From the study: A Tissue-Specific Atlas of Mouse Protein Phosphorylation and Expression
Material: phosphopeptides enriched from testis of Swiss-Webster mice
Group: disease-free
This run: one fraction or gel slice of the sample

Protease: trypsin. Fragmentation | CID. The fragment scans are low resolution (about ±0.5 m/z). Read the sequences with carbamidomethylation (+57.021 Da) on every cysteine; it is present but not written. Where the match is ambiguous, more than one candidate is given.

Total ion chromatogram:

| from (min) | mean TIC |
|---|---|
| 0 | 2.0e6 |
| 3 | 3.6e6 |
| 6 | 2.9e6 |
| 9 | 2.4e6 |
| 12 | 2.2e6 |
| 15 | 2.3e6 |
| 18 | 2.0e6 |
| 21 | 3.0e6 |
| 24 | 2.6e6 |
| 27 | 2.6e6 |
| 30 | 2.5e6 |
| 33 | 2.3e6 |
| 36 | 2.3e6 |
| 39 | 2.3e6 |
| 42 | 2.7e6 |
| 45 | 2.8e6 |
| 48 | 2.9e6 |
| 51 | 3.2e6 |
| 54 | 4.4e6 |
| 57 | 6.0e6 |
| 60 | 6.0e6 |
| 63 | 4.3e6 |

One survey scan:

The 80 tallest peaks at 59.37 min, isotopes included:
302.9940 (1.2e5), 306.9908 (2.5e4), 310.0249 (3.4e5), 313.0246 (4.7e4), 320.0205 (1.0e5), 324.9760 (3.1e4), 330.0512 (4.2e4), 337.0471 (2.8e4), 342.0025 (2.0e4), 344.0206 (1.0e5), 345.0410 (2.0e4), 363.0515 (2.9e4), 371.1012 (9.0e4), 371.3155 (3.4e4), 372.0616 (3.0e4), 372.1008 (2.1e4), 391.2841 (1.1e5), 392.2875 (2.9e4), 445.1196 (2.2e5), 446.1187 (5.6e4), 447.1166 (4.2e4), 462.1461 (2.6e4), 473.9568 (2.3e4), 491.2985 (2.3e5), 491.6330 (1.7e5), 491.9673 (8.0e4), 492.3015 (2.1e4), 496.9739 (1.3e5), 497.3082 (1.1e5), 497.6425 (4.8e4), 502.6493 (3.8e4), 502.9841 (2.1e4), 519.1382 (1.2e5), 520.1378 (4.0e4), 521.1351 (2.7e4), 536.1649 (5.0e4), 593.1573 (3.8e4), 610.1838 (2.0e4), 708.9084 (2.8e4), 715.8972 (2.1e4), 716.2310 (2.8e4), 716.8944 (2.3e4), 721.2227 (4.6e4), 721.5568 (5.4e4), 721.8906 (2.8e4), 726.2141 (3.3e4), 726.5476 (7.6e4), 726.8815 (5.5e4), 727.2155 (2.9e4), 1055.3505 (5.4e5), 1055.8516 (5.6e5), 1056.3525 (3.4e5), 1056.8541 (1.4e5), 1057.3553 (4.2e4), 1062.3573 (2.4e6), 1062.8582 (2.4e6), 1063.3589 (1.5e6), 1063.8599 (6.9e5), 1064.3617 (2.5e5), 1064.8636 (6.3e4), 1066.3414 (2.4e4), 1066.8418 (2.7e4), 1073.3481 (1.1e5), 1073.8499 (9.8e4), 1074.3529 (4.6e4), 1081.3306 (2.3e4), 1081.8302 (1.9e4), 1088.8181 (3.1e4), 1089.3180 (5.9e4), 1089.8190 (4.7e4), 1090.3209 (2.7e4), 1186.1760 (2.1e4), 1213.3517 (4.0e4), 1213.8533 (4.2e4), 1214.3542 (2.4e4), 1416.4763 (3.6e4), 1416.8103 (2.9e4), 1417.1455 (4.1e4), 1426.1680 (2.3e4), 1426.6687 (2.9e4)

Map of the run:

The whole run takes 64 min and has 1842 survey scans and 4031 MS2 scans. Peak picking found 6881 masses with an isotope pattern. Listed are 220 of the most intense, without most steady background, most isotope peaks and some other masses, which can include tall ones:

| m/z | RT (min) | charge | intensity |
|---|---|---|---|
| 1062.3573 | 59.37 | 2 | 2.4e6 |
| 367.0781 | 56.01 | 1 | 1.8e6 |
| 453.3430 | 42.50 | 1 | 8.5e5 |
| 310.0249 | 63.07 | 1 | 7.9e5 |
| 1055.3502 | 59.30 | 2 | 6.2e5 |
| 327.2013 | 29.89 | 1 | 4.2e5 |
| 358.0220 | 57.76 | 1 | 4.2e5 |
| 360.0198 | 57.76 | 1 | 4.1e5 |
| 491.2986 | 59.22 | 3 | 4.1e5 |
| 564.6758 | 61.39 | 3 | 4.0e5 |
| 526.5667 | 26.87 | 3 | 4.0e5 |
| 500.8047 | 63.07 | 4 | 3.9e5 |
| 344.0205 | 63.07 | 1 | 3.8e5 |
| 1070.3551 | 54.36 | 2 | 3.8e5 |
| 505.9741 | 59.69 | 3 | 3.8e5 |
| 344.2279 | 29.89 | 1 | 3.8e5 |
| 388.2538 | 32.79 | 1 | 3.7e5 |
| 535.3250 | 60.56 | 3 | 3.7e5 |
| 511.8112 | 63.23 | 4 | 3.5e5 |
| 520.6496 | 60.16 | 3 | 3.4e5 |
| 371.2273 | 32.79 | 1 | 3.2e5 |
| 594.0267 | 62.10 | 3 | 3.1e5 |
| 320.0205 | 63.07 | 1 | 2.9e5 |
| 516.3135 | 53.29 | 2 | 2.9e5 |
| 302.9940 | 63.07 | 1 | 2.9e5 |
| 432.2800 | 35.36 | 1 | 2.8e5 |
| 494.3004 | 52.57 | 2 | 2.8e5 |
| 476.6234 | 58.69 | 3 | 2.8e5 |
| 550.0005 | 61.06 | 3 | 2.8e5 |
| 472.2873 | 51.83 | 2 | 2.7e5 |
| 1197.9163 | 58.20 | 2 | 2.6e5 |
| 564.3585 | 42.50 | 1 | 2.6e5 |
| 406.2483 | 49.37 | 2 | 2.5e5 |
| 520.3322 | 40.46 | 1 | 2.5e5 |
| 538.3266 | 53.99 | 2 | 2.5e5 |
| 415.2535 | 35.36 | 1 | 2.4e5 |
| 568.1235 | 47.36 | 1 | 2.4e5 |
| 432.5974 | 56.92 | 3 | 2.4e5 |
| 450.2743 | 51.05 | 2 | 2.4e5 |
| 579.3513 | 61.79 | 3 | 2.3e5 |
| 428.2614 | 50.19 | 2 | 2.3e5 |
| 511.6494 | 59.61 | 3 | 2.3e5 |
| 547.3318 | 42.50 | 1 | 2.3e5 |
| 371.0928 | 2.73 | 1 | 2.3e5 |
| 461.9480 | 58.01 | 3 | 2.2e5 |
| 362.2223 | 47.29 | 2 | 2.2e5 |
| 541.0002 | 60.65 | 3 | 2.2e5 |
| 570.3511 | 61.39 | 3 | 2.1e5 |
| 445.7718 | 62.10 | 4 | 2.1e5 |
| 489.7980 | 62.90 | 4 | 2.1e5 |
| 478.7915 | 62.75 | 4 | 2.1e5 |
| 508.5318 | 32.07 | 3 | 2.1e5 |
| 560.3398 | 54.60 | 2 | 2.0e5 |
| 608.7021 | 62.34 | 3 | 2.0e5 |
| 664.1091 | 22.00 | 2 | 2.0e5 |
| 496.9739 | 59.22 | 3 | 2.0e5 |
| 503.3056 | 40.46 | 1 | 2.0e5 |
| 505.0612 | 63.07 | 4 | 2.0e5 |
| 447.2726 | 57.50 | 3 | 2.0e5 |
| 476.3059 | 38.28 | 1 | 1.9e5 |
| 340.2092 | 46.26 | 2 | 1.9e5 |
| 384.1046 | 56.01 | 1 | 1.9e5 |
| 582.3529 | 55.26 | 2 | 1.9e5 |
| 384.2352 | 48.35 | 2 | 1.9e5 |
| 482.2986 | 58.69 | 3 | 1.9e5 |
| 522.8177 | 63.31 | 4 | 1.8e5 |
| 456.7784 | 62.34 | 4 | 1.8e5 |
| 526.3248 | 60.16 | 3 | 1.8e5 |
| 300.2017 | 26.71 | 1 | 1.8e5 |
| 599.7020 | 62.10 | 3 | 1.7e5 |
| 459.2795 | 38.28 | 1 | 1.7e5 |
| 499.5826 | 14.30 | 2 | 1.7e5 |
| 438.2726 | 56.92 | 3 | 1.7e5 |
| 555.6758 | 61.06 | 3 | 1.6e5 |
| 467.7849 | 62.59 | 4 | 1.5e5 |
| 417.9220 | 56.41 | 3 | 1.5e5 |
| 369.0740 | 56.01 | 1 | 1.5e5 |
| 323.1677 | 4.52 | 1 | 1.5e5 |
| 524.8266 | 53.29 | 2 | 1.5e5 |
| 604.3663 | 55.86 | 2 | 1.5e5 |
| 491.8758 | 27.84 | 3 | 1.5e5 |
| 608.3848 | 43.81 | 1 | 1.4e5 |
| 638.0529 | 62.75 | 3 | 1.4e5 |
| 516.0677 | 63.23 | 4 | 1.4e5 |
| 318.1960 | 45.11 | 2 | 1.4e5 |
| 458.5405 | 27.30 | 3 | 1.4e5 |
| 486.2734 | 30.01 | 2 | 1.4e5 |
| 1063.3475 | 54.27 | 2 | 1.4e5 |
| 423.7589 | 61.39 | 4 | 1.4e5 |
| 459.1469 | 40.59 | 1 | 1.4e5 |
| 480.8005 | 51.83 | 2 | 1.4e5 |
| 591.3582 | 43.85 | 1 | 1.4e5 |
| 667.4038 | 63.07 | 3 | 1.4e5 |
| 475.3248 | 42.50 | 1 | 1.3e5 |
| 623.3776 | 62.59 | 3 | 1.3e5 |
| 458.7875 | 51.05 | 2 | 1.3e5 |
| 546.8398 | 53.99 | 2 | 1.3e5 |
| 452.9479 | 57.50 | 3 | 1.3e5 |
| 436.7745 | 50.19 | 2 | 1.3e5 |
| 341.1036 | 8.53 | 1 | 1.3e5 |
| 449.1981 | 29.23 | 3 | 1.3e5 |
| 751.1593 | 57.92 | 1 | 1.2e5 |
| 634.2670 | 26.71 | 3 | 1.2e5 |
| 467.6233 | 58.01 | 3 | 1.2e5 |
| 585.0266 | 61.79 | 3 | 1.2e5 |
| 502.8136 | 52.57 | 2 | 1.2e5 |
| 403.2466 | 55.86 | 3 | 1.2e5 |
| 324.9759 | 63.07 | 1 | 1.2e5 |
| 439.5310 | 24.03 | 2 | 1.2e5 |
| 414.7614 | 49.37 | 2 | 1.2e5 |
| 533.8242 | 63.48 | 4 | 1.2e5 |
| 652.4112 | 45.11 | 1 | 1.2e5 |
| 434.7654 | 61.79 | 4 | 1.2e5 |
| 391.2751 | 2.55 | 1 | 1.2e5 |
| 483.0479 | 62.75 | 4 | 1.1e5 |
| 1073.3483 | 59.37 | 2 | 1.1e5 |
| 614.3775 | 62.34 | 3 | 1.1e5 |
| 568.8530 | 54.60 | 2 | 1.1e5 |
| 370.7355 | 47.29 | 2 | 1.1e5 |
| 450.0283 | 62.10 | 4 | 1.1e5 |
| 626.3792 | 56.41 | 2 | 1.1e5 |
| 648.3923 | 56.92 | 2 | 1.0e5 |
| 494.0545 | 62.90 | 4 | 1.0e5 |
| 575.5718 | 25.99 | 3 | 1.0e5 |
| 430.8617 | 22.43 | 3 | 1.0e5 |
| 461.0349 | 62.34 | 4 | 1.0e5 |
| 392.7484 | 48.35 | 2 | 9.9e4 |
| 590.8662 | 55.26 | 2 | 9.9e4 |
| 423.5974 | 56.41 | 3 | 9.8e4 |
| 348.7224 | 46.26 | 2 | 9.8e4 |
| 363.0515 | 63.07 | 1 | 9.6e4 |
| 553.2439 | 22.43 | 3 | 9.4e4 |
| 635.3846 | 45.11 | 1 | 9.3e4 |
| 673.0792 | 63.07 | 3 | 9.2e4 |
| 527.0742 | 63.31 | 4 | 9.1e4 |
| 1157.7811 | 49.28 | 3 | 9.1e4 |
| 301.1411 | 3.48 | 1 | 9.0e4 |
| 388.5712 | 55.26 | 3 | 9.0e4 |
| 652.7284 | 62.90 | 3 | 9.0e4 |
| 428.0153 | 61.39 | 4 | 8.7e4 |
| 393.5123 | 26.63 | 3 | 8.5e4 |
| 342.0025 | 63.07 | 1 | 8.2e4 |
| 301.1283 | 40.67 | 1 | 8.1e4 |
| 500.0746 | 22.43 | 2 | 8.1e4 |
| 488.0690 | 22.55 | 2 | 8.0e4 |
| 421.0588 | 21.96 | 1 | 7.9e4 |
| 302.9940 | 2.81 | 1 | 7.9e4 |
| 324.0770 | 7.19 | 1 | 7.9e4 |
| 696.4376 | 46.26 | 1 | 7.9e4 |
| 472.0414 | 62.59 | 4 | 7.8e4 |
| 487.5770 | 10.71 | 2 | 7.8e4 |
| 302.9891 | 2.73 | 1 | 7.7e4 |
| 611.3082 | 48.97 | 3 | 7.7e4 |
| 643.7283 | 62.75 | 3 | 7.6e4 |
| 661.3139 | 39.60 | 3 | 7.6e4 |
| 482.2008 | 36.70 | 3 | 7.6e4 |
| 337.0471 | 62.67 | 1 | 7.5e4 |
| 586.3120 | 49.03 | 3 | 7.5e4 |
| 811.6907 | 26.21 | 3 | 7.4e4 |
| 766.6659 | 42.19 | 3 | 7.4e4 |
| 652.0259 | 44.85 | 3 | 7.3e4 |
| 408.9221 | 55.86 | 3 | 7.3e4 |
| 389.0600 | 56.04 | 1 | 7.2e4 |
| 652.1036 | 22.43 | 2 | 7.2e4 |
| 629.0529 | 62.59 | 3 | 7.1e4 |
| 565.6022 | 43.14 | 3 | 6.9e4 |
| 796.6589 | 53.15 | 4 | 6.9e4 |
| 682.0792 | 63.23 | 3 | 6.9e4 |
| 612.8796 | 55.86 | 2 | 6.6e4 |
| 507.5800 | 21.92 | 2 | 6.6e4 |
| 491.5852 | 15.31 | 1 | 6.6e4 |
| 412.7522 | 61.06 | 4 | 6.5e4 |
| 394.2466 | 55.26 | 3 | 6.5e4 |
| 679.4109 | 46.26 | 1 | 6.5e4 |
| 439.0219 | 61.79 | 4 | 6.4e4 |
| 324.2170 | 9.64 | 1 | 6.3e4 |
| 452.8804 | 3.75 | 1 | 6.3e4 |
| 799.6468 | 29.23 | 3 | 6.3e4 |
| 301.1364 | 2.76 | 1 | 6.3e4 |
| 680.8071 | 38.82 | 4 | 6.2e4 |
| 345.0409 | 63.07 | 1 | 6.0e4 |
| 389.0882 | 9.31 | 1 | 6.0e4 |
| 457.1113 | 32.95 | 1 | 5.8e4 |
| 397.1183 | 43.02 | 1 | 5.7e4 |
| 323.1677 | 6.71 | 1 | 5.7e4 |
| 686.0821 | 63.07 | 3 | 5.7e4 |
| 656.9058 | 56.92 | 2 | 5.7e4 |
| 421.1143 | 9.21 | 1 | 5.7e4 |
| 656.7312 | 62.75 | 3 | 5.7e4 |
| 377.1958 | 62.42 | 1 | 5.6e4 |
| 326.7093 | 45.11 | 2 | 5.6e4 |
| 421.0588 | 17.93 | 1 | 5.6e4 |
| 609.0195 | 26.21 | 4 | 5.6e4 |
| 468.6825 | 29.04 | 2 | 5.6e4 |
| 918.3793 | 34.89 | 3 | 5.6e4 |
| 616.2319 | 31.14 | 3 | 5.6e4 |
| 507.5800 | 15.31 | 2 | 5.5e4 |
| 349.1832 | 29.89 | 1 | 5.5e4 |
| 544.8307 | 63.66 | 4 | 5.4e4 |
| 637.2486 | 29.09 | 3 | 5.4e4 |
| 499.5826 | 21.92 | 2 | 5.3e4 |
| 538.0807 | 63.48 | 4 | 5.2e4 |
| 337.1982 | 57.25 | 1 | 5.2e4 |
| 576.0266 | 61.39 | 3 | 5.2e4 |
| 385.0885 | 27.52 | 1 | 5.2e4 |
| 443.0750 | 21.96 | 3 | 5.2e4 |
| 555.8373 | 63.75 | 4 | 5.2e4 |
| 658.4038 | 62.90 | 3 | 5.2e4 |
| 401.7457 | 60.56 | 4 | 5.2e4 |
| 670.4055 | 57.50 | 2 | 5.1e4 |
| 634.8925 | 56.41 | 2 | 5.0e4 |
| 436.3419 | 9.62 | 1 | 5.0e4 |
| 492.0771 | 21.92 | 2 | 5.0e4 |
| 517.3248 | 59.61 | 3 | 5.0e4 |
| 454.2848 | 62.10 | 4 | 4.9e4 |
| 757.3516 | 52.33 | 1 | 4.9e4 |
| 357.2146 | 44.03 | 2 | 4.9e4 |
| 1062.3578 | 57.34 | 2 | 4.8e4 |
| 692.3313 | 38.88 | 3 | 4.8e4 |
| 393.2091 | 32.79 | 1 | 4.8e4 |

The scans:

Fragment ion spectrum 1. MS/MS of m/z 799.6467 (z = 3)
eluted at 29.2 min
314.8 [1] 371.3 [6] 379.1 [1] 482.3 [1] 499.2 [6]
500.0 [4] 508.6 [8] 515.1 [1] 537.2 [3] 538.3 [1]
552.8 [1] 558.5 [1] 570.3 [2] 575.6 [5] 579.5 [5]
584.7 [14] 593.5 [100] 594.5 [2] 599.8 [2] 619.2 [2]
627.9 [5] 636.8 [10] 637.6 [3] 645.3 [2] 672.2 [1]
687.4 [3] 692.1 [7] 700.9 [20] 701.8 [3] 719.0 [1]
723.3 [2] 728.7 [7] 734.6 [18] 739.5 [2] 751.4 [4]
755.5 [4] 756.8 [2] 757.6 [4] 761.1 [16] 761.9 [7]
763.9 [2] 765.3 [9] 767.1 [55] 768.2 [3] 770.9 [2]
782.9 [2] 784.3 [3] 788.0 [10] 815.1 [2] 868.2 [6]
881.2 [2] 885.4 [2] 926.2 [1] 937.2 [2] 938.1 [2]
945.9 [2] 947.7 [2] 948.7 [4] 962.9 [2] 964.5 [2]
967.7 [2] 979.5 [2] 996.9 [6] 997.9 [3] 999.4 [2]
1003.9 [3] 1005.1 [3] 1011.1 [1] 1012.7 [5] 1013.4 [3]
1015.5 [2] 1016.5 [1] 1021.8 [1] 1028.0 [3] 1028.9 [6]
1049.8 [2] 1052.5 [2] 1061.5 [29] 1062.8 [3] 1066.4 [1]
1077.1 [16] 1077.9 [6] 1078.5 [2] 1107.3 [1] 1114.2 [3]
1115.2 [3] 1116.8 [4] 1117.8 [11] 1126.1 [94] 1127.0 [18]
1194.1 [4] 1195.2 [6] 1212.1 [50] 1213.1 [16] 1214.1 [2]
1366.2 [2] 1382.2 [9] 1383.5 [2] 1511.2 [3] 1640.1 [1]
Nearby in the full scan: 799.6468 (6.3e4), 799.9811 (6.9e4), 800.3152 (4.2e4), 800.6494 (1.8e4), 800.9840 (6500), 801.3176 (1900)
Peak labels:
ion	m/z
y9	1212.1
y11	1382.2
y12	1511.2
b4	499.2
b8^2+	508.6
b10^2+	593.5
b11^2+	636.8
b13^2+	765.3
b17^2+	1061.5
b18^2+	1126.1
y9-98	1114.2
y9-18	1194.1
b18-98^2+	1077.1
b10-17^2+ or b10-18^2+	584.7
y5 or b12^2+	700.9
prec-98^3+	767.1
y9 isotope	1213.1
ID: KLEKEEEEGISQES(+79.97)S(+79.97)EEEQ
Reliability: 98%
Competing matches: none

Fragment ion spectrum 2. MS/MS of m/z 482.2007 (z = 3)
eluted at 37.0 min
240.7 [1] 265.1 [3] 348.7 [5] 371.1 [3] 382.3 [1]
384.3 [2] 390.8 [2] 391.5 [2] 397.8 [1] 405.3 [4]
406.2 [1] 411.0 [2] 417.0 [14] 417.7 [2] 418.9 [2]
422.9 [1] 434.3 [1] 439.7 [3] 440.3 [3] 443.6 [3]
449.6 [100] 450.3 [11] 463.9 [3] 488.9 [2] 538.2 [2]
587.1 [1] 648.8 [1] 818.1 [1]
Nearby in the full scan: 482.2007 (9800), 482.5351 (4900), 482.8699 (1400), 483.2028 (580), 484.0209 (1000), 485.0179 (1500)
Peak labels:
ion	m/z
y3	371.1
y4-98	440.3
b4-98^2+	265.1
b5-98^2+	348.7
b6-98^2+	405.3
b7-98^2+	488.9
prec-98^3+	449.6
ID: RRS(+79.97)FS(+79.97)IS(+79.97)PVR
Reliability: 98%
Competing matches: none

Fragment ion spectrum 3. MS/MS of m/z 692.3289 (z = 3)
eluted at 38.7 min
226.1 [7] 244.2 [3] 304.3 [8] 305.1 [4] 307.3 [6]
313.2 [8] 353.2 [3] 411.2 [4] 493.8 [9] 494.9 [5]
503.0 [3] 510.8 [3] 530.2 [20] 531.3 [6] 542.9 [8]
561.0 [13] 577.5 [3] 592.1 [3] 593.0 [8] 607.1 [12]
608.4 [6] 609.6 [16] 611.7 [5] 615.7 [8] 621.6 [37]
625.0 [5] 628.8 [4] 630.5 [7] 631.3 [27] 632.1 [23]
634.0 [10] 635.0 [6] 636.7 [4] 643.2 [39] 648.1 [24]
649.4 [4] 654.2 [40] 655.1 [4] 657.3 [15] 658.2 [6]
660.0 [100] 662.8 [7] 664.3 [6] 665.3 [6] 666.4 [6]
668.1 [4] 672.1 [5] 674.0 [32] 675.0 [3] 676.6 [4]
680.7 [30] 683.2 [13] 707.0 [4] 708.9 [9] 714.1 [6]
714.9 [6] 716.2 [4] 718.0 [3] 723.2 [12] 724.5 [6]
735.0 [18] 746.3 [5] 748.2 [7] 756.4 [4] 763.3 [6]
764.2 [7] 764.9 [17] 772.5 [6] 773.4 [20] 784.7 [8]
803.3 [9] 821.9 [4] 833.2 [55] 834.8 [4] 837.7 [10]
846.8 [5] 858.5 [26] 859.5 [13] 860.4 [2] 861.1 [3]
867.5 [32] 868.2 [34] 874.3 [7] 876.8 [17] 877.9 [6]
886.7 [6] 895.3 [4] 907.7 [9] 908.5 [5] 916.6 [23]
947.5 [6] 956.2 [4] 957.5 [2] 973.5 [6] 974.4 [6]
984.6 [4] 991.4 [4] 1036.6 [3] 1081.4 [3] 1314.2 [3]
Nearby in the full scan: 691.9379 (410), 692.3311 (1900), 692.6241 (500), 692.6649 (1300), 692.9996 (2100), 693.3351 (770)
Peak labels:
ion	m/z
y4	530.2
y5	631.3
y7	858.5
y8	973.5
y12^2+	735.0
y14^2+	833.2
y15^2+	916.6
y16^3+	654.2
b2	244.2
b3	411.2
b5	607.1
b6	763.3
b10^2+	609.6
b12^2+	723.2
b14^2+	821.9
y15-98^2+	867.5
y16-98^3+	621.6
b3-98	313.2
b6-98	665.3
b6-17	746.3
b7-18	874.3
b9-98^2+	503.0
b12-98^2+	674.0
b13-98^2+	724.5
b15-98^2+	837.7
y2 or b5^2+	304.3
y11-18^2+ or y16-18^3+	648.1
b13-17^2+ or b13-18^2+	764.9
b13^2+ or b14-98^2+	773.4
prec-98^3+	660.0
y4 isotope	531.3
y7 isotope	859.5
ID: DKS(+79.97)PVREPIDNLTPEER
Reliability: 99%
Competing matches: none

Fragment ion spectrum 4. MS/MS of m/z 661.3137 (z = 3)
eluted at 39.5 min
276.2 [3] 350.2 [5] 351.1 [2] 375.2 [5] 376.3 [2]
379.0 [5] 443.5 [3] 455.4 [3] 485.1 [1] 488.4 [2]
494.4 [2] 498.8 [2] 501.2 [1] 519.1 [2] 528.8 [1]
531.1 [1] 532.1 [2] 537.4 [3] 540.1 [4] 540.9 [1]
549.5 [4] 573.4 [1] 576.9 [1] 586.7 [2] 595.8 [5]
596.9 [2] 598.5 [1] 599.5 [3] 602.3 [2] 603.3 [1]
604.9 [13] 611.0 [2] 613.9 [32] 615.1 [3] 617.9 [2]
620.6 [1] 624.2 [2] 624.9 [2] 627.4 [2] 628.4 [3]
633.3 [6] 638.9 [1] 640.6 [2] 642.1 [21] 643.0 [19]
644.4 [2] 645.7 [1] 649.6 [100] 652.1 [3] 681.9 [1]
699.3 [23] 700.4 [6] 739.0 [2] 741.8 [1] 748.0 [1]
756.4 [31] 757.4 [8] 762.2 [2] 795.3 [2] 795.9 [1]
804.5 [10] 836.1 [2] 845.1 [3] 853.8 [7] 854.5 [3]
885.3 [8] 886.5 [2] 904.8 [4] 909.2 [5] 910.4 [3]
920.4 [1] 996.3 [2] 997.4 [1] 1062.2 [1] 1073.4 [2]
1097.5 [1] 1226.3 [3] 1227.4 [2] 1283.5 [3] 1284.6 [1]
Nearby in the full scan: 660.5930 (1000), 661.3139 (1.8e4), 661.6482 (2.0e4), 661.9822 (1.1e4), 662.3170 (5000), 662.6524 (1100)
Peak labels:
ion	m/z
y2	276.2
y3	375.2
y6	699.3
y6^2+	350.2
y7	756.4
y8	885.3
y10	1073.4
y10^2+	537.4
y11^2+	611.0
b8	909.2
b8^2+	455.4
b9	996.3
b9^2+	498.8
b10^2+	549.5
b11	1226.3
b11^2+	613.9
b12	1283.5
b12^2+	642.1
b15^2+	804.5
b11-18^2+	604.9
b12-18^2+	633.3
y3 isotope	376.3
y6 isotope	700.4
y7 isotope	757.4
y8 isotope	886.5
b8 isotope	910.4
b9 isotope	997.4
b11 isotope	1227.4
b12 isotope	1284.6
ID: AADKDTCFSTEGPNLVTR
Reliability: 99%
Competing matches: none

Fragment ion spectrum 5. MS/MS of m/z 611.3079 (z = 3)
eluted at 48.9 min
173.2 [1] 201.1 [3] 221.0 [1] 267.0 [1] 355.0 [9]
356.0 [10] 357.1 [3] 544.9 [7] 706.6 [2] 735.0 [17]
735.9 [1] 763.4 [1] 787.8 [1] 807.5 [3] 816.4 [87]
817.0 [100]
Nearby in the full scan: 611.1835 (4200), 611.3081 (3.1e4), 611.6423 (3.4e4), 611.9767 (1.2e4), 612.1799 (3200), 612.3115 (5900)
Peak labels:
ion	m/z
y12^2+	735.0
y13^2+	816.4
y13^3+	544.9
b2	201.1
y3-18	355.0
y3-17	356.0
y3-17 isotope	357.1
ID: SIYGEKFEDENFILK
Reliability: 90%
Competing matches: none

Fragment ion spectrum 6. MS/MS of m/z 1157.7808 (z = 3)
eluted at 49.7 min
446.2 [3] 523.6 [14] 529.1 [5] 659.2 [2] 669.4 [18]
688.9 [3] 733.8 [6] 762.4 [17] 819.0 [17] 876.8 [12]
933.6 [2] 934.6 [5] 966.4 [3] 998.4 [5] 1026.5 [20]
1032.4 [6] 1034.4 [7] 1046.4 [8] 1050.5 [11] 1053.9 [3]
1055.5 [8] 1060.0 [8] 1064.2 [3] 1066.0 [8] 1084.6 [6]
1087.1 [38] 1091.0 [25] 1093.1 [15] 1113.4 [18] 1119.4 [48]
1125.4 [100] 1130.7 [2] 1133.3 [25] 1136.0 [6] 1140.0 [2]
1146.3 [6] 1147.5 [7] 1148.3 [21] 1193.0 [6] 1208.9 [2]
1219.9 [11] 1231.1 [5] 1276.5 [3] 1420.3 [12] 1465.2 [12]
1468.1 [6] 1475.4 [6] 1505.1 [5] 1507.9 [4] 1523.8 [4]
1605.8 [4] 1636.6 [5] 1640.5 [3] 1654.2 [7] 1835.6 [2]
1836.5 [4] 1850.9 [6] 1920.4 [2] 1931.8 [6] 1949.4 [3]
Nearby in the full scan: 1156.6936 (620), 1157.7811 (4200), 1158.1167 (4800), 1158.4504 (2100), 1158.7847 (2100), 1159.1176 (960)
Peak labels:
ion	m/z
y9^2+	523.6
y11^2+	669.4
y12^2+	733.8
y13	1523.8
y13^2+	762.4
y14	1636.6
y14^2+	819.0
y15^2+	876.8
y18^2+	1026.5
y19^2+	1091.0
y21^2+	1219.9
y22^2+	1276.5
b11	1420.3
b15	1835.6
b9-98	1064.2
b16-98	1850.9
prec-98^3+	1125.4
ID: (+42.01)-S(+79.97)DLGS(+79.97)EELEEEGENDLGEYEGERNEVGER
Reliability: 90%
Competing matches: none

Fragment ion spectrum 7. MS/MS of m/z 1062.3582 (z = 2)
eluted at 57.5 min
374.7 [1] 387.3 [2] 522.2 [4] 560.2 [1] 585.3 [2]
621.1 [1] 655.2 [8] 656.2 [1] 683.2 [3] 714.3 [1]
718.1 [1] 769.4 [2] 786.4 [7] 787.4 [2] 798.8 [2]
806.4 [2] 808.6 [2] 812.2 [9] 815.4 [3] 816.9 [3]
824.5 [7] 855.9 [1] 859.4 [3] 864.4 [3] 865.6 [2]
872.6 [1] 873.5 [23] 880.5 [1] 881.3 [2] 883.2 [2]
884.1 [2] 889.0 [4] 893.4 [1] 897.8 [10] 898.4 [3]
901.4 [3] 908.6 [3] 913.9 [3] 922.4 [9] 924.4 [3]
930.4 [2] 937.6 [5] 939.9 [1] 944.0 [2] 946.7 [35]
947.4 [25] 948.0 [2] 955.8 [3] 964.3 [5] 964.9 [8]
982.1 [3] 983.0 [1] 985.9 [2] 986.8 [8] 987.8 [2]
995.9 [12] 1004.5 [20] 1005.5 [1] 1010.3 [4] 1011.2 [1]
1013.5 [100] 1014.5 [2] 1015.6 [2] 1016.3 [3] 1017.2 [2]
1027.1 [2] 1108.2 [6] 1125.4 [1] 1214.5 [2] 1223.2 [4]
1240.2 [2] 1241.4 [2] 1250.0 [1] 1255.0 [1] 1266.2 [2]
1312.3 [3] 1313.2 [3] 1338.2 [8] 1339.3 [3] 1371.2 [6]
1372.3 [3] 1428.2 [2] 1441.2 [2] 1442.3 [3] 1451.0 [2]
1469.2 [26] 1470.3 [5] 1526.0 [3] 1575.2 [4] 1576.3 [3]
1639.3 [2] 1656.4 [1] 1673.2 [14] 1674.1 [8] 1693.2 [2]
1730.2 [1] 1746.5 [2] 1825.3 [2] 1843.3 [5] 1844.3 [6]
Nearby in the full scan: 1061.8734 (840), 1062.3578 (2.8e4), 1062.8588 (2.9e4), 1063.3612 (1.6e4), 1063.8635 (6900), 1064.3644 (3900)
Peak labels:
ion	m/z
y6	655.2
y7	786.4
y8	901.4
y9	1016.3
y11	1312.3
b5	683.2
b6	812.2
b8	1108.2
b9	1223.2
b10	1338.2
b11	1469.2
b13	1673.2
b15	1843.3
b15^2+	922.4
b16^2+	995.9
b5-98	585.3
b7-98	881.3
b8-98	1010.3
b10-98	1240.2
b11-98	1371.2
b12-98	1428.2
b13-98	1575.2
b15-98^2+	873.5
b16-98^2+	946.7
b16-18^2+	986.8
prec-98^2+	1013.5
y6 isotope	656.2
y7 isotope	787.4
b8-98 isotope	1011.2
y9 isotope	1017.2
y11 isotope	1313.2
b10 isotope	1339.3
b11-98 isotope	1372.3
b11 isotope	1470.3
b13-98 isotope	1576.3
b13 isotope	1674.1
b15 isotope	1844.3
ID: KEES(+79.97)EES(+79.97)EDDMGFGLFD
Reliability: 99%
Competing matches: none

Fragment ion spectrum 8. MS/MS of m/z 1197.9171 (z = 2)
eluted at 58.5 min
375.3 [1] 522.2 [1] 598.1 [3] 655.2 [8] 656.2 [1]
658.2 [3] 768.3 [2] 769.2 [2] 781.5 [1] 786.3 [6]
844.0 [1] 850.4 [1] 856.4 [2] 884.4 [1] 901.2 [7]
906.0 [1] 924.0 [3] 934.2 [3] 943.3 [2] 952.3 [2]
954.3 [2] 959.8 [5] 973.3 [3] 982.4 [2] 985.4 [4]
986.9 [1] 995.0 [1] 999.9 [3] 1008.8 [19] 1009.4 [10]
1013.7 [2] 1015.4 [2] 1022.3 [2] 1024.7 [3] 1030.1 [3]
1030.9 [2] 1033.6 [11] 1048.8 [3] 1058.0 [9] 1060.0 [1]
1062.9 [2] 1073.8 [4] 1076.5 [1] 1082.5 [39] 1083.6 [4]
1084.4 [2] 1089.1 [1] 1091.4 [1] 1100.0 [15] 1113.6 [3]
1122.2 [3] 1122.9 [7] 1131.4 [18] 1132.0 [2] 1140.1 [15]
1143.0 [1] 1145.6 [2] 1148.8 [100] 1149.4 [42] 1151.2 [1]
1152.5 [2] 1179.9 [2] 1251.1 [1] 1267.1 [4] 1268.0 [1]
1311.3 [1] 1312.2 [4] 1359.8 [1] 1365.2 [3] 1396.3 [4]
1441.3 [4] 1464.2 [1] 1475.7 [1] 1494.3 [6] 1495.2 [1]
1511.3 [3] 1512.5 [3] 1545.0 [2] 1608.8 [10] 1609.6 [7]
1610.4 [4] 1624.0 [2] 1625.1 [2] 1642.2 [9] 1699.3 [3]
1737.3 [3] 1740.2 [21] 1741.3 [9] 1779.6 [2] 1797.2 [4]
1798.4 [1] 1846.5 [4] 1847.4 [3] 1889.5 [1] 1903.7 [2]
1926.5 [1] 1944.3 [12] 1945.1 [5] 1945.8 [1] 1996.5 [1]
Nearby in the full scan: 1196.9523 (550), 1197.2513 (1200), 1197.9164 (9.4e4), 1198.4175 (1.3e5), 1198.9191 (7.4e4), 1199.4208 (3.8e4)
Peak labels:
ion	m/z
y5	598.1
y6	655.2
y7	786.3
y8	901.2
y9	1030.1
y11	1312.2
y12	1441.3
y14	1737.3
b6	658.2
b8	954.3
b11	1365.2
b12	1494.3
b13	1609.6
b14	1740.2
b15	1797.2
b16	1944.3
b18^2+	1058.0
b19^2+	1131.4
y7-18	768.3
b8-98	856.4
b9-98	985.4
b10-98	1152.5
b11-98	1267.1
b12-98	1396.3
b13-98	1511.3
b14-98	1642.2
b15-98	1699.3
b16-98	1846.5
b17-98^2+	952.3
b18-98^2+	1008.8
b19-98^2+	1082.5
prec-98^2+	1148.8
y6 isotope	656.2
b11-98 isotope	1268.0
b12 isotope	1495.2
b13 isotope	1610.4
b14 isotope	1741.3
b15 isotope	1798.4
b16-98 isotope	1847.4
b16 isotope	1945.1
ID: AEAKEES(+79.97)EES(+79.97)DEDMGFGLFD
Reliability: 99%
Competing matches: none

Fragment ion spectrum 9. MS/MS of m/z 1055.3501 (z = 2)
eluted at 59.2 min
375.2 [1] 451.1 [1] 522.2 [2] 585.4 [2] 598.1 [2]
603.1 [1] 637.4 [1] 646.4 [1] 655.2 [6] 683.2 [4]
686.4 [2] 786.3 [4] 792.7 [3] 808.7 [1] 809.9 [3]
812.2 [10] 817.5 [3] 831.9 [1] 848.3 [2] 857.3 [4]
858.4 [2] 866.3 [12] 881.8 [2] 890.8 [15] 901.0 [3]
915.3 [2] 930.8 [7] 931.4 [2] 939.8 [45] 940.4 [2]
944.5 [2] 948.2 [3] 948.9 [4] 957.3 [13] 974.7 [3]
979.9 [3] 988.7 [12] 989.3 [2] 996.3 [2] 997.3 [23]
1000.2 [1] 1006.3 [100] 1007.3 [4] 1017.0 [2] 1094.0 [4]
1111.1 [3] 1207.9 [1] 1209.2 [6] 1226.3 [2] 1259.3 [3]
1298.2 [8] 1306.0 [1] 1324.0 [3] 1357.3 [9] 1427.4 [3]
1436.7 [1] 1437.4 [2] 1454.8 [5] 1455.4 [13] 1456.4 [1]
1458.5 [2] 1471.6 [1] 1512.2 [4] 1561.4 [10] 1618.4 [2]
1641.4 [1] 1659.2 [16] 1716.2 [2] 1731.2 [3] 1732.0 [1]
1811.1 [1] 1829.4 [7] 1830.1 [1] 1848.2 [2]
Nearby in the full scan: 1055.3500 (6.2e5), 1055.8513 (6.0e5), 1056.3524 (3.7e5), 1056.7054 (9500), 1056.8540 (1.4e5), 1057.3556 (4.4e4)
Peak labels:
ion	m/z
y4	451.1
y5	598.1
y7	786.3
y11	1298.2
y12	1427.4
b5	683.2
b6	812.2
b8	1094.0
b9	1209.2
b10	1324.0
b11	1455.4
b12	1512.2
b13	1659.2
b14	1716.2
b15	1829.4
b16^2+	988.7
y13-98	1458.5
b8-98	996.3
b9-98	1111.1
b10-98	1226.3
b11-98	1357.3
b11-18	1437.4
b13-98	1561.4
b14-98	1618.4
b14-98^2+	809.9
b15-98^2+	866.3
b16-98^2+	939.8
prec-98^2+	1006.3
b11 isotope	1456.4
ID: KEES(+79.97)EES(+79.97)DDDMGFGLFD
Reliability: 99%
Competing matches: none

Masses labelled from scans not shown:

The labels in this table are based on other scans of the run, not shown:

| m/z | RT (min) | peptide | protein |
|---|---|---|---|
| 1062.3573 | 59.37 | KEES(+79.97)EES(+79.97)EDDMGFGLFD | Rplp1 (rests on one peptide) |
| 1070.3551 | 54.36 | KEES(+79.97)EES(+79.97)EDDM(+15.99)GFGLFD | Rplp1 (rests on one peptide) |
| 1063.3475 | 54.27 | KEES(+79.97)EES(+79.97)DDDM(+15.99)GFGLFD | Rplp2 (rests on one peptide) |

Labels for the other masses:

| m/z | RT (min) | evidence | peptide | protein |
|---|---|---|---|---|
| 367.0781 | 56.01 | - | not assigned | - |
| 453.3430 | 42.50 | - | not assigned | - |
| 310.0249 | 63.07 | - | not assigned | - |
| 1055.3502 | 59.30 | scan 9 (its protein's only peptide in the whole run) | KEES(+79.97)EES(+79.97)DDDMGFGLFD | Rplp2 (rests on one peptide) |
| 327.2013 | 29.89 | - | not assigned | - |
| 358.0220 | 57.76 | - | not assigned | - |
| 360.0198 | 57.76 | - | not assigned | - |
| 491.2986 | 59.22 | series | likely an ethoxylated polymer, in a series with steps of C2H4O | - |
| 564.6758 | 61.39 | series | likely an ethoxylated polymer, in a series with steps of C2H4O | - |
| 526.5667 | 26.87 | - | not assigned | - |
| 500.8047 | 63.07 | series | likely an ethoxylated polymer, in a series with steps of C2H4O | - |
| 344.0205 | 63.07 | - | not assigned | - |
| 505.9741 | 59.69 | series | likely an ethoxylated polymer, in a series with steps of C2H4O | - |
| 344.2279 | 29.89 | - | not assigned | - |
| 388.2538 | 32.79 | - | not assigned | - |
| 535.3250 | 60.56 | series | likely an ethoxylated polymer, in a series with steps of C2H4O | - |
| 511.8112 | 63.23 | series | likely an ethoxylated polymer, in a series with steps of C2H4O | - |
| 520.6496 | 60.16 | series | likely an ethoxylated polymer, in a series with steps of C2H4O | - |
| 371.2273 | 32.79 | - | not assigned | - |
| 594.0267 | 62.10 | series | likely an ethoxylated polymer, in a series with steps of C2H4O | - |
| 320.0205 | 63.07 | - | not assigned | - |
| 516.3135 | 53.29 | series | likely an ethoxylated polymer, in a series with steps of C2H4O | - |
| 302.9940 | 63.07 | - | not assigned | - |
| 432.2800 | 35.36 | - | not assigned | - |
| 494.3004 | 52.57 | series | likely an ethoxylated polymer, in a series with steps of C2H4O | - |
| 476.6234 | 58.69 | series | likely an ethoxylated polymer, in a series with steps of C2H4O | - |
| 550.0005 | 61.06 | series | likely an ethoxylated polymer, in a series with steps of C2H4O | - |
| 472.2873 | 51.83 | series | likely an ethoxylated polymer, in a series with steps of C2H4O | - |
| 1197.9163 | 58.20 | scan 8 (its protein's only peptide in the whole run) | AEAKEES(+79.97)EES(+79.97)DEDMGFGLFD | Rplp0 (rests on one peptide) |
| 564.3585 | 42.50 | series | likely an ethoxylated polymer, in a series with steps of C2H4O | - |
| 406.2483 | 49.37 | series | likely an ethoxylated polymer, in a series with steps of C2H4O | - |
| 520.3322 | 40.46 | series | likely an ethoxylated polymer, in a series with steps of C2H4O | - |
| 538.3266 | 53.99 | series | likely an ethoxylated polymer, in a series with steps of C2H4O | - |
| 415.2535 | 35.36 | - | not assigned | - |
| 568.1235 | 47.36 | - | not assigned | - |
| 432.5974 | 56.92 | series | likely an ethoxylated polymer, in a series with steps of C2H4O | - |
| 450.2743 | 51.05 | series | likely an ethoxylated polymer, in a series with steps of C2H4O | - |
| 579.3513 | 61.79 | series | likely an ethoxylated polymer, in a series with steps of C2H4O | - |
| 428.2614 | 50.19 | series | likely an ethoxylated polymer, in a series with steps of C2H4O | - |
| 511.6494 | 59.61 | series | likely an ethoxylated polymer, in a series with steps of C2H4O | - |
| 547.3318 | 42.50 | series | likely an ethoxylated polymer, in a series with steps of C2H4O | - |
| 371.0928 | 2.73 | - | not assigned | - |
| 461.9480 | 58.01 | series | likely an ethoxylated polymer, in a series with steps of C2H4O | - |
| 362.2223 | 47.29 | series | likely an ethoxylated polymer, in a series with steps of C2H4O | - |
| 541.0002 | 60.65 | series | likely an ethoxylated polymer, in a series with steps of C2H4O | - |
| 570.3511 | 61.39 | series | likely an ethoxylated polymer, in a series with steps of C2H4O | - |
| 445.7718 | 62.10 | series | likely an ethoxylated polymer, in a series with steps of C2H4O | - |
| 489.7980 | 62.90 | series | likely an ethoxylated polymer, in a series with steps of C2H4O | - |
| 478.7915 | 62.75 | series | likely an ethoxylated polymer, in a series with steps of C2H4O | - |
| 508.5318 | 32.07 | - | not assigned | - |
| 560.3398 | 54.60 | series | likely an ethoxylated polymer, in a series with steps of C2H4O | - |
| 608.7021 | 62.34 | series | likely an ethoxylated polymer, in a series with steps of C2H4O | - |
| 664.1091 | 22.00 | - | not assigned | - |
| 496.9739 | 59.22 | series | likely an ethoxylated polymer, in a series with steps of C2H4O | - |
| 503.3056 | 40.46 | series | likely an ethoxylated polymer, in a series with steps of C2H4O | - |
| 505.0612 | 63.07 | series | likely an ethoxylated polymer, in a series with steps of C2H4O | - |
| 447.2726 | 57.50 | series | likely an ethoxylated polymer, in a series with steps of C2H4O | - |
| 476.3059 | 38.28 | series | likely an ethoxylated polymer, in a series with steps of C2H4O | - |
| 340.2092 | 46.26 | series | likely an ethoxylated polymer, in a series with steps of C2H4O | - |
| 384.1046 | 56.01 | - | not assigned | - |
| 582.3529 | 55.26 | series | likely an ethoxylated polymer, in a series with steps of C2H4O | - |
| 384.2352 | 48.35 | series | likely an ethoxylated polymer, in a series with steps of C2H4O | - |
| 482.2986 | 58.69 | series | likely an ethoxylated polymer, in a series with steps of C2H4O | - |
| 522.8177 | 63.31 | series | likely an ethoxylated polymer, in a series with steps of C2H4O | - |
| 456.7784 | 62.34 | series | likely an ethoxylated polymer, in a series with steps of C2H4O | - |
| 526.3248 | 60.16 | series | likely an ethoxylated polymer, in a series with steps of C2H4O | - |
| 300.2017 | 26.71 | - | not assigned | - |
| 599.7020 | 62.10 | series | likely an ethoxylated polymer, in a series with steps of C2H4O | - |
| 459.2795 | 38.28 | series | likely an ethoxylated polymer, in a series with steps of C2H4O | - |
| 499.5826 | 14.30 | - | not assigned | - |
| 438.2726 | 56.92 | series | likely an ethoxylated polymer, in a series with steps of C2H4O | - |
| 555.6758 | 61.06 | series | likely an ethoxylated polymer, in a series with steps of C2H4O | - |
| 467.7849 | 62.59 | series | likely an ethoxylated polymer, in a series with steps of C2H4O | - |
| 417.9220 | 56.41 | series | likely an ethoxylated polymer, in a series with steps of C2H4O | - |
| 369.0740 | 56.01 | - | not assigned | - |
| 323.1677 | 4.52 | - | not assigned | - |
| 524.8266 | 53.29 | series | likely an ethoxylated polymer, in a series with steps of C2H4O | - |
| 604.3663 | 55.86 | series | likely an ethoxylated polymer, in a series with steps of C2H4O | - |
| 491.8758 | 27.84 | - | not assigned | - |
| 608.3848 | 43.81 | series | likely an ethoxylated polymer, in a series with steps of C2H4O | - |
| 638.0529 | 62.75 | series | likely an ethoxylated polymer, in a series with steps of C2H4O | - |
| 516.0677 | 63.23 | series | likely an ethoxylated polymer, in a series with steps of C2H4O | - |
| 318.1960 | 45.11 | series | likely an ethoxylated polymer, in a series with steps of C2H4O | - |
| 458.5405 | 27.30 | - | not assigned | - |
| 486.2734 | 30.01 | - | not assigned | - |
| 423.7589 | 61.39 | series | likely an ethoxylated polymer, in a series with steps of C2H4O | - |
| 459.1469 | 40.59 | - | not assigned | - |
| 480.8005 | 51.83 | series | likely an ethoxylated polymer, in a series with steps of C2H4O | - |
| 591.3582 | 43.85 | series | likely an ethoxylated polymer, in a series with steps of C2H4O | - |
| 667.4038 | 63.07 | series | likely an ethoxylated polymer, in a series with steps of C2H4O | - |
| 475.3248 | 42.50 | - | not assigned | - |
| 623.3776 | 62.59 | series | likely an ethoxylated polymer, in a series with steps of C2H4O | - |
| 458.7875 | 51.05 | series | likely an ethoxylated polymer, in a series with steps of C2H4O | - |
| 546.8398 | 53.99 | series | likely an ethoxylated polymer, in a series with steps of C2H4O | - |
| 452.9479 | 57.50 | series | likely an ethoxylated polymer, in a series with steps of C2H4O | - |
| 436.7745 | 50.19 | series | likely an ethoxylated polymer, in a series with steps of C2H4O | - |
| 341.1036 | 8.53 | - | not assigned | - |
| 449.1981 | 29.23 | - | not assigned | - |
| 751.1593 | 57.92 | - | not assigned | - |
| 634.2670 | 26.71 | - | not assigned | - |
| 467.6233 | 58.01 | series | likely an ethoxylated polymer, in a series with steps of C2H4O | - |
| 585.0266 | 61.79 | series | likely an ethoxylated polymer, in a series with steps of C2H4O | - |
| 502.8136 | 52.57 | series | likely an ethoxylated polymer, in a series with steps of C2H4O | - |
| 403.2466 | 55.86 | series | likely an ethoxylated polymer, in a series with steps of C2H4O | - |
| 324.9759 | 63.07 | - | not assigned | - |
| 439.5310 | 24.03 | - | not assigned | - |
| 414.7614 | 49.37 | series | likely an ethoxylated polymer, in a series with steps of C2H4O | - |
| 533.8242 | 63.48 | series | likely an ethoxylated polymer, in a series with steps of C2H4O | - |
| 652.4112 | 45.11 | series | likely an ethoxylated polymer, in a series with steps of C2H4O | - |
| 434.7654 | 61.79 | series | likely an ethoxylated polymer, in a series with steps of C2H4O | - |
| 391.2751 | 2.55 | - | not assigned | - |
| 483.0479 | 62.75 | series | likely an ethoxylated polymer, in a series with steps of C2H4O | - |
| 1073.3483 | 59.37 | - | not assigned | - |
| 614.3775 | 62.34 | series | likely an ethoxylated polymer, in a series with steps of C2H4O | - |
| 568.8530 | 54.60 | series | likely an ethoxylated polymer, in a series with steps of C2H4O | - |
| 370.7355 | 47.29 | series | likely an ethoxylated polymer, in a series with steps of C2H4O | - |
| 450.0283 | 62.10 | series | likely an ethoxylated polymer, in a series with steps of C2H4O | - |
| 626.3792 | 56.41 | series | likely an ethoxylated polymer, in a series with steps of C2H4O | - |
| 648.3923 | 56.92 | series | likely an ethoxylated polymer, in a series with steps of C2H4O | - |
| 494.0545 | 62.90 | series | likely an ethoxylated polymer, in a series with steps of C2H4O | - |
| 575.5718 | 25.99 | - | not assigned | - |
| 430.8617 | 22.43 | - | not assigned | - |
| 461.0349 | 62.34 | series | likely an ethoxylated polymer, in a series with steps of C2H4O | - |
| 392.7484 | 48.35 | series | likely an ethoxylated polymer, in a series with steps of C2H4O | - |
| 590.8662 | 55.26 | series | likely an ethoxylated polymer, in a series with steps of C2H4O | - |
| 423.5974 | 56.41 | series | likely an ethoxylated polymer, in a series with steps of C2H4O | - |
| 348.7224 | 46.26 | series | likely an ethoxylated polymer, in a series with steps of C2H4O | - |
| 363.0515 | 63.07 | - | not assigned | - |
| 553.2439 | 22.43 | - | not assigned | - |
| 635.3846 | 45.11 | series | likely an ethoxylated polymer, in a series with steps of C2H4O | - |
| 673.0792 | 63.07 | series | likely an ethoxylated polymer, in a series with steps of C2H4O | - |
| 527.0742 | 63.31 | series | likely an ethoxylated polymer, in a series with steps of C2H4O | - |
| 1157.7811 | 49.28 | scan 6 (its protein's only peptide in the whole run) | (+42.01)-S(+79.97)DLGS(+79.97)EELEEEGENDLGEYEGERNEVGER | Rsph1 (rests on one peptide) |
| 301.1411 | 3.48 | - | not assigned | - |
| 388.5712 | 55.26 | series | likely an ethoxylated polymer, in a series with steps of C2H4O | - |
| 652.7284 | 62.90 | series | likely an ethoxylated polymer, in a series with steps of C2H4O | - |
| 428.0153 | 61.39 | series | likely an ethoxylated polymer, in a series with steps of C2H4O | - |
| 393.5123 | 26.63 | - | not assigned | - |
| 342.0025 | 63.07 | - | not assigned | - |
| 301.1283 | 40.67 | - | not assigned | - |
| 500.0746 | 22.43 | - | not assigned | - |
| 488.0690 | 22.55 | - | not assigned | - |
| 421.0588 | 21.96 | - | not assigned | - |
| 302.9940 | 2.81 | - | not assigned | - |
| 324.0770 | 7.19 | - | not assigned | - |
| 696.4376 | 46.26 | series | likely an ethoxylated polymer, in a series with steps of C2H4O | - |
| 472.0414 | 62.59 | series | likely an ethoxylated polymer, in a series with steps of C2H4O | - |
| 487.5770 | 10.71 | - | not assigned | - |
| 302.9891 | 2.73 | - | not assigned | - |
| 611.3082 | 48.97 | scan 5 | SIYGEKFEDENFILK | Ppia |
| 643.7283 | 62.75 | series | likely an ethoxylated polymer, in a series with steps of C2H4O | - |
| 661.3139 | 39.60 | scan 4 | AADKDTCFSTEGPNLVTR | Alb |
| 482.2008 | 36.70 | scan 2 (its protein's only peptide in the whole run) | RRS(+79.97)FS(+79.97)IS(+79.97)PVR | Son (rests on one peptide) |
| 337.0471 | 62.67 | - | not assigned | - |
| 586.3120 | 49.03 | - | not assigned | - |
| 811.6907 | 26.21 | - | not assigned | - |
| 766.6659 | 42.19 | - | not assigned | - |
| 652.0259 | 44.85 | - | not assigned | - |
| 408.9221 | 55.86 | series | likely an ethoxylated polymer, in a series with steps of C2H4O | - |
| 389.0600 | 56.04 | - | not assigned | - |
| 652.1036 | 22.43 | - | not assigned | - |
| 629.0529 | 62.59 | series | likely an ethoxylated polymer, in a series with steps of C2H4O | - |
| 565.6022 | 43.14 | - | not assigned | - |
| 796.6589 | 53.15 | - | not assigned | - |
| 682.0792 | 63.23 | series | likely an ethoxylated polymer, in a series with steps of C2H4O | - |
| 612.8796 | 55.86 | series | likely an ethoxylated polymer, in a series with steps of C2H4O | - |
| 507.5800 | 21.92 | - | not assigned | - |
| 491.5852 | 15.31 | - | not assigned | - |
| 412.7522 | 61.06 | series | likely an ethoxylated polymer, in a series with steps of C2H4O | - |
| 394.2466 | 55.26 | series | likely an ethoxylated polymer, in a series with steps of C2H4O | - |
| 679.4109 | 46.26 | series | likely an ethoxylated polymer, in a series with steps of C2H4O | - |
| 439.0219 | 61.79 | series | likely an ethoxylated polymer, in a series with steps of C2H4O | - |
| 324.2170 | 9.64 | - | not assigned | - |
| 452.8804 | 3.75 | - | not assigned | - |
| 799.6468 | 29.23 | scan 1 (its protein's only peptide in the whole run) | KLEKEEEEGISQES(+79.97)S(+79.97)EEEQ | Hmga1 (rests on one peptide) |
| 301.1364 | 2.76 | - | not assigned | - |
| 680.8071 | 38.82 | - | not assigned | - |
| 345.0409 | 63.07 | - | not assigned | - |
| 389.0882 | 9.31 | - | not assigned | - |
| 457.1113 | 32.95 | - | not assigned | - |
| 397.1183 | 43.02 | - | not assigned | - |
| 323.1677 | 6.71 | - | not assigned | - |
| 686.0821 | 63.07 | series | likely an ethoxylated polymer, in a series with steps of C2H4O | - |
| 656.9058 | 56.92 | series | likely an ethoxylated polymer, in a series with steps of C2H4O | - |
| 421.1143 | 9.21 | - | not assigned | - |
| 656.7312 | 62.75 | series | likely an ethoxylated polymer, in a series with steps of C2H4O | - |
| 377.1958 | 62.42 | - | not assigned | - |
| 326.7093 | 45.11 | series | likely an ethoxylated polymer, in a series with steps of C2H4O | - |
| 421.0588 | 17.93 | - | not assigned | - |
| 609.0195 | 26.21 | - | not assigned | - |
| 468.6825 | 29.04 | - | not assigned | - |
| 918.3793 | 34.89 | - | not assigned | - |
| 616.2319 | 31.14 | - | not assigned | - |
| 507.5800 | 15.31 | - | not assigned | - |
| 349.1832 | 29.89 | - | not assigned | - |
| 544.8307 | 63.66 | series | likely an ethoxylated polymer, in a series with steps of C2H4O | - |
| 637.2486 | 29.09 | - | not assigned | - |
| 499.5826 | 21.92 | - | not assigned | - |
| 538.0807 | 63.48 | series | likely an ethoxylated polymer, in a series with steps of C2H4O | - |
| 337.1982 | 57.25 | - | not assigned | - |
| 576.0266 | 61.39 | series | likely an ethoxylated polymer, in a series with steps of C2H4O | - |
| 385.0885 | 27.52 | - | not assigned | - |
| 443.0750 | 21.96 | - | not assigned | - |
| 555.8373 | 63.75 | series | likely an ethoxylated polymer, in a series with steps of C2H4O | - |
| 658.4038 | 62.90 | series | likely an ethoxylated polymer, in a series with steps of C2H4O | - |
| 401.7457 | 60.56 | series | likely an ethoxylated polymer, in a series with steps of C2H4O | - |
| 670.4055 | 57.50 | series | likely an ethoxylated polymer, in a series with steps of C2H4O | - |
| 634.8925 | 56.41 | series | likely an ethoxylated polymer, in a series with steps of C2H4O | - |
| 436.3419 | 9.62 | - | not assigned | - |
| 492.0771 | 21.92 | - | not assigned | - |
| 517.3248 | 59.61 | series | likely an ethoxylated polymer, in a series with steps of C2H4O | - |
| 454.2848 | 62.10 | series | likely an ethoxylated polymer, in a series with steps of C2H4O | - |
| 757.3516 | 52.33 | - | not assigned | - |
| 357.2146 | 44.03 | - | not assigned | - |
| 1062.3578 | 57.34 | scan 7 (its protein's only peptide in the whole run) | KEES(+79.97)EES(+79.97)EDDMGFGLFD | Rplp1 (rests on one peptide) |
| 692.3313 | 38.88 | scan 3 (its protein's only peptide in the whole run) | DKS(+79.97)PVREPIDNLTPEER | Rbm39 (rests on one peptide) |
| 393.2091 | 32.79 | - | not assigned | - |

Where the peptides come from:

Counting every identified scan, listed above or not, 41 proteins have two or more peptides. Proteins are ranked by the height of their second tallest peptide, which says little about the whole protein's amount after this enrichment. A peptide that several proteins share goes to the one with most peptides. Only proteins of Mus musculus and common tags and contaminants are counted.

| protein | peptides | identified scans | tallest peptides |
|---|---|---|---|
| Peptidyl-prolyl cis-trans isomerase A (Ppia, P17742) | 4 | 6 | 7.7e4 6.3e4 1.7e4 |
| Serine/arginine repetitive matrix protein 1 (Srrm1, Q52KI8) | 2 | 5 | 7.4e4 3.7e4 |
| Albumin (Alb, P07724) | 8 | 9 | 7.6e4 3.2e4 1.6e4 |
| Histone H4 (H4c1, P62806) | 2 | 4 | 4.1e4 2.3e4 |
| Tubulin alpha-1A chain (Tuba1a, P68369) (or a close relative) | 6 | 9 | 2.8e4 2.2e4 8200 |
| Microfibrillar-associated protein 1A (Mfap1a, C0HKD8) | 2 | 4 | 4.7e4 1.6e4 |
| Protein phosphatase inhibitor 2 (Ppp1r2, Q9DCL8) | 3 | 3 | 1.9e4 1.5e4 6300 |
| L-lactate dehydrogenase C chain (Ldhc, P00342) | 3 | 3 | 1.8e4 1.4e4 2200 |
| Endoplasmic reticulum chaperone BiP (Hspa5, P20029) | 2 | 2 | 5.2e4 1.3e4 |
| Hemoglobin subunit beta-1 (Hbb-b1, P02088) | 7 | 8 | 1.2e4 1.2e4 9500 |
| Elongation factor 1-alpha 1 (Eef1a1, P10126) | 2 | 3 | 1.5e4 1.1e4 |
| Eukaryotic translation initiation factor 5 (Eif5, P59325) | 2 | 2 | 1.1e4 9900 |
| Hepatoma-derived growth factor-related protein 2 (Hdgfl2, Q3UMU9) | 2 | 3 | 3.7e4 9400 |
| Actin, cytoplasmic 2 (Actg1, P63260) (or a close relative) | 5 | 7 | 1.5e4 8600 7500 |
| Trypsin (P00761, Sus scrofa), a common contaminant | 2 | 2 | 1.5e4 8400 |
| Serine/arginine repetitive matrix protein 2 (Srrm2, Q8BTI8) | 4 | 4 | 9.4e4 7700 5400 |
| Serine protease inhibitor A3K (Serpina3k, P07759) | 2 | 2 | 8700 7300 |
| Actin nucleation-promoting factor WASL (Wasl, Q91YD9) | 2 | 5 | 8700 5900 |
| Protein disulfide-isomerase A3 (Pdia3, P27773) | 2 | 2 | 1.9e4 5700 |
| ATP synthase F(1) complex catalytic subunit beta, mitochondrial (Atp5f1b, P56480) | 3 | 3 | 6200 4500 1400 |
| Y-box-binding protein 2 (Ybx2, Q9Z2C8) | 2 | 2 | 1.4e4 4400 |
| Calmodulin-1 (Calm1, P0DP26) | 2 | 2 | 1.0e4 3900 |
| Heat shock cognate 71 kDa protein (Hspa8, P63017) | 3 | 3 | 9.6e4 3600 2700 |
| Histone H2AX (H2ax, P27661) (or a close relative) | 2 | 2 | 1.3e4 3600 |
| Triokinase/FMN cyclase (Tkfc, Q8VC30) | 2 | 2 | 6900 3600 |
| Cell cycle and apoptosis regulator protein 2 (Ccar2, Q8VDP4) | 2 | 2 | 4100 3500 |
| Pericentriolar material 1 protein (Pcm1, Q9R0L6) | 2 | 3 | 4200 3400 |
| Bcl-2-associated transcription factor 1 (Bclaf1, Q8K019) | 2 | 2 | 5500 3400 |
| OTU domain-containing protein 4 (Otud4, B2RRE7) | 2 | 2 | 1.1e4 3300 |
| Endoplasmin (Hsp90b1, P08113) | 2 | 2 | 1.2e4 3200 |
| Phosphoglycerate mutase 1 (Pgam1, Q9DBJ1) | 2 | 2 | 5000 3000 |
| Clathrin heavy chain 1 (Cltc, Q68FD5) | 2 | 2 | 3900 3000 |
| Alcohol dehydrogenase 1 (ADH1, P00330, Saccharomyces cerevisiae), a common contaminant | 2 | 2 | 4800 3000 |
| Heat shock protein HSP 90-alpha (Hsp90aa1, P07901) | 3 | 4 | 1.5e4 2800 2600 |
| Heterogeneous nuclear ribonucleoprotein L (Hnrnpl, Q8R081) | 2 | 2 | 3400 2600 |
| Collagen alpha-1(I) chain (Col1a1, P11087) | 2 | 2 | 1.5e4 1400 |
| PC4 and SFRS1-interacting protein (Psip1, Q99JF8) | 5 | 5 | 0 0 0 |
| Acrosomal protein KIAA1210 (Kiaa1210, E9Q0C6) | 2 | 2 | 0 0 |
| TBC1 domain family member 1 (Tbc1d1, Q60949) | 2 | 2 | 6900 0 |
| Synaptonemal complex protein 2 (Sycp2, Q9CUU3) | 2 | 2 | 4200 0 |
| 28 kDa heat- and acid-stable phosphoprotein (Pdap1, Q3UHX2) | 2 | 2 | 0 0 |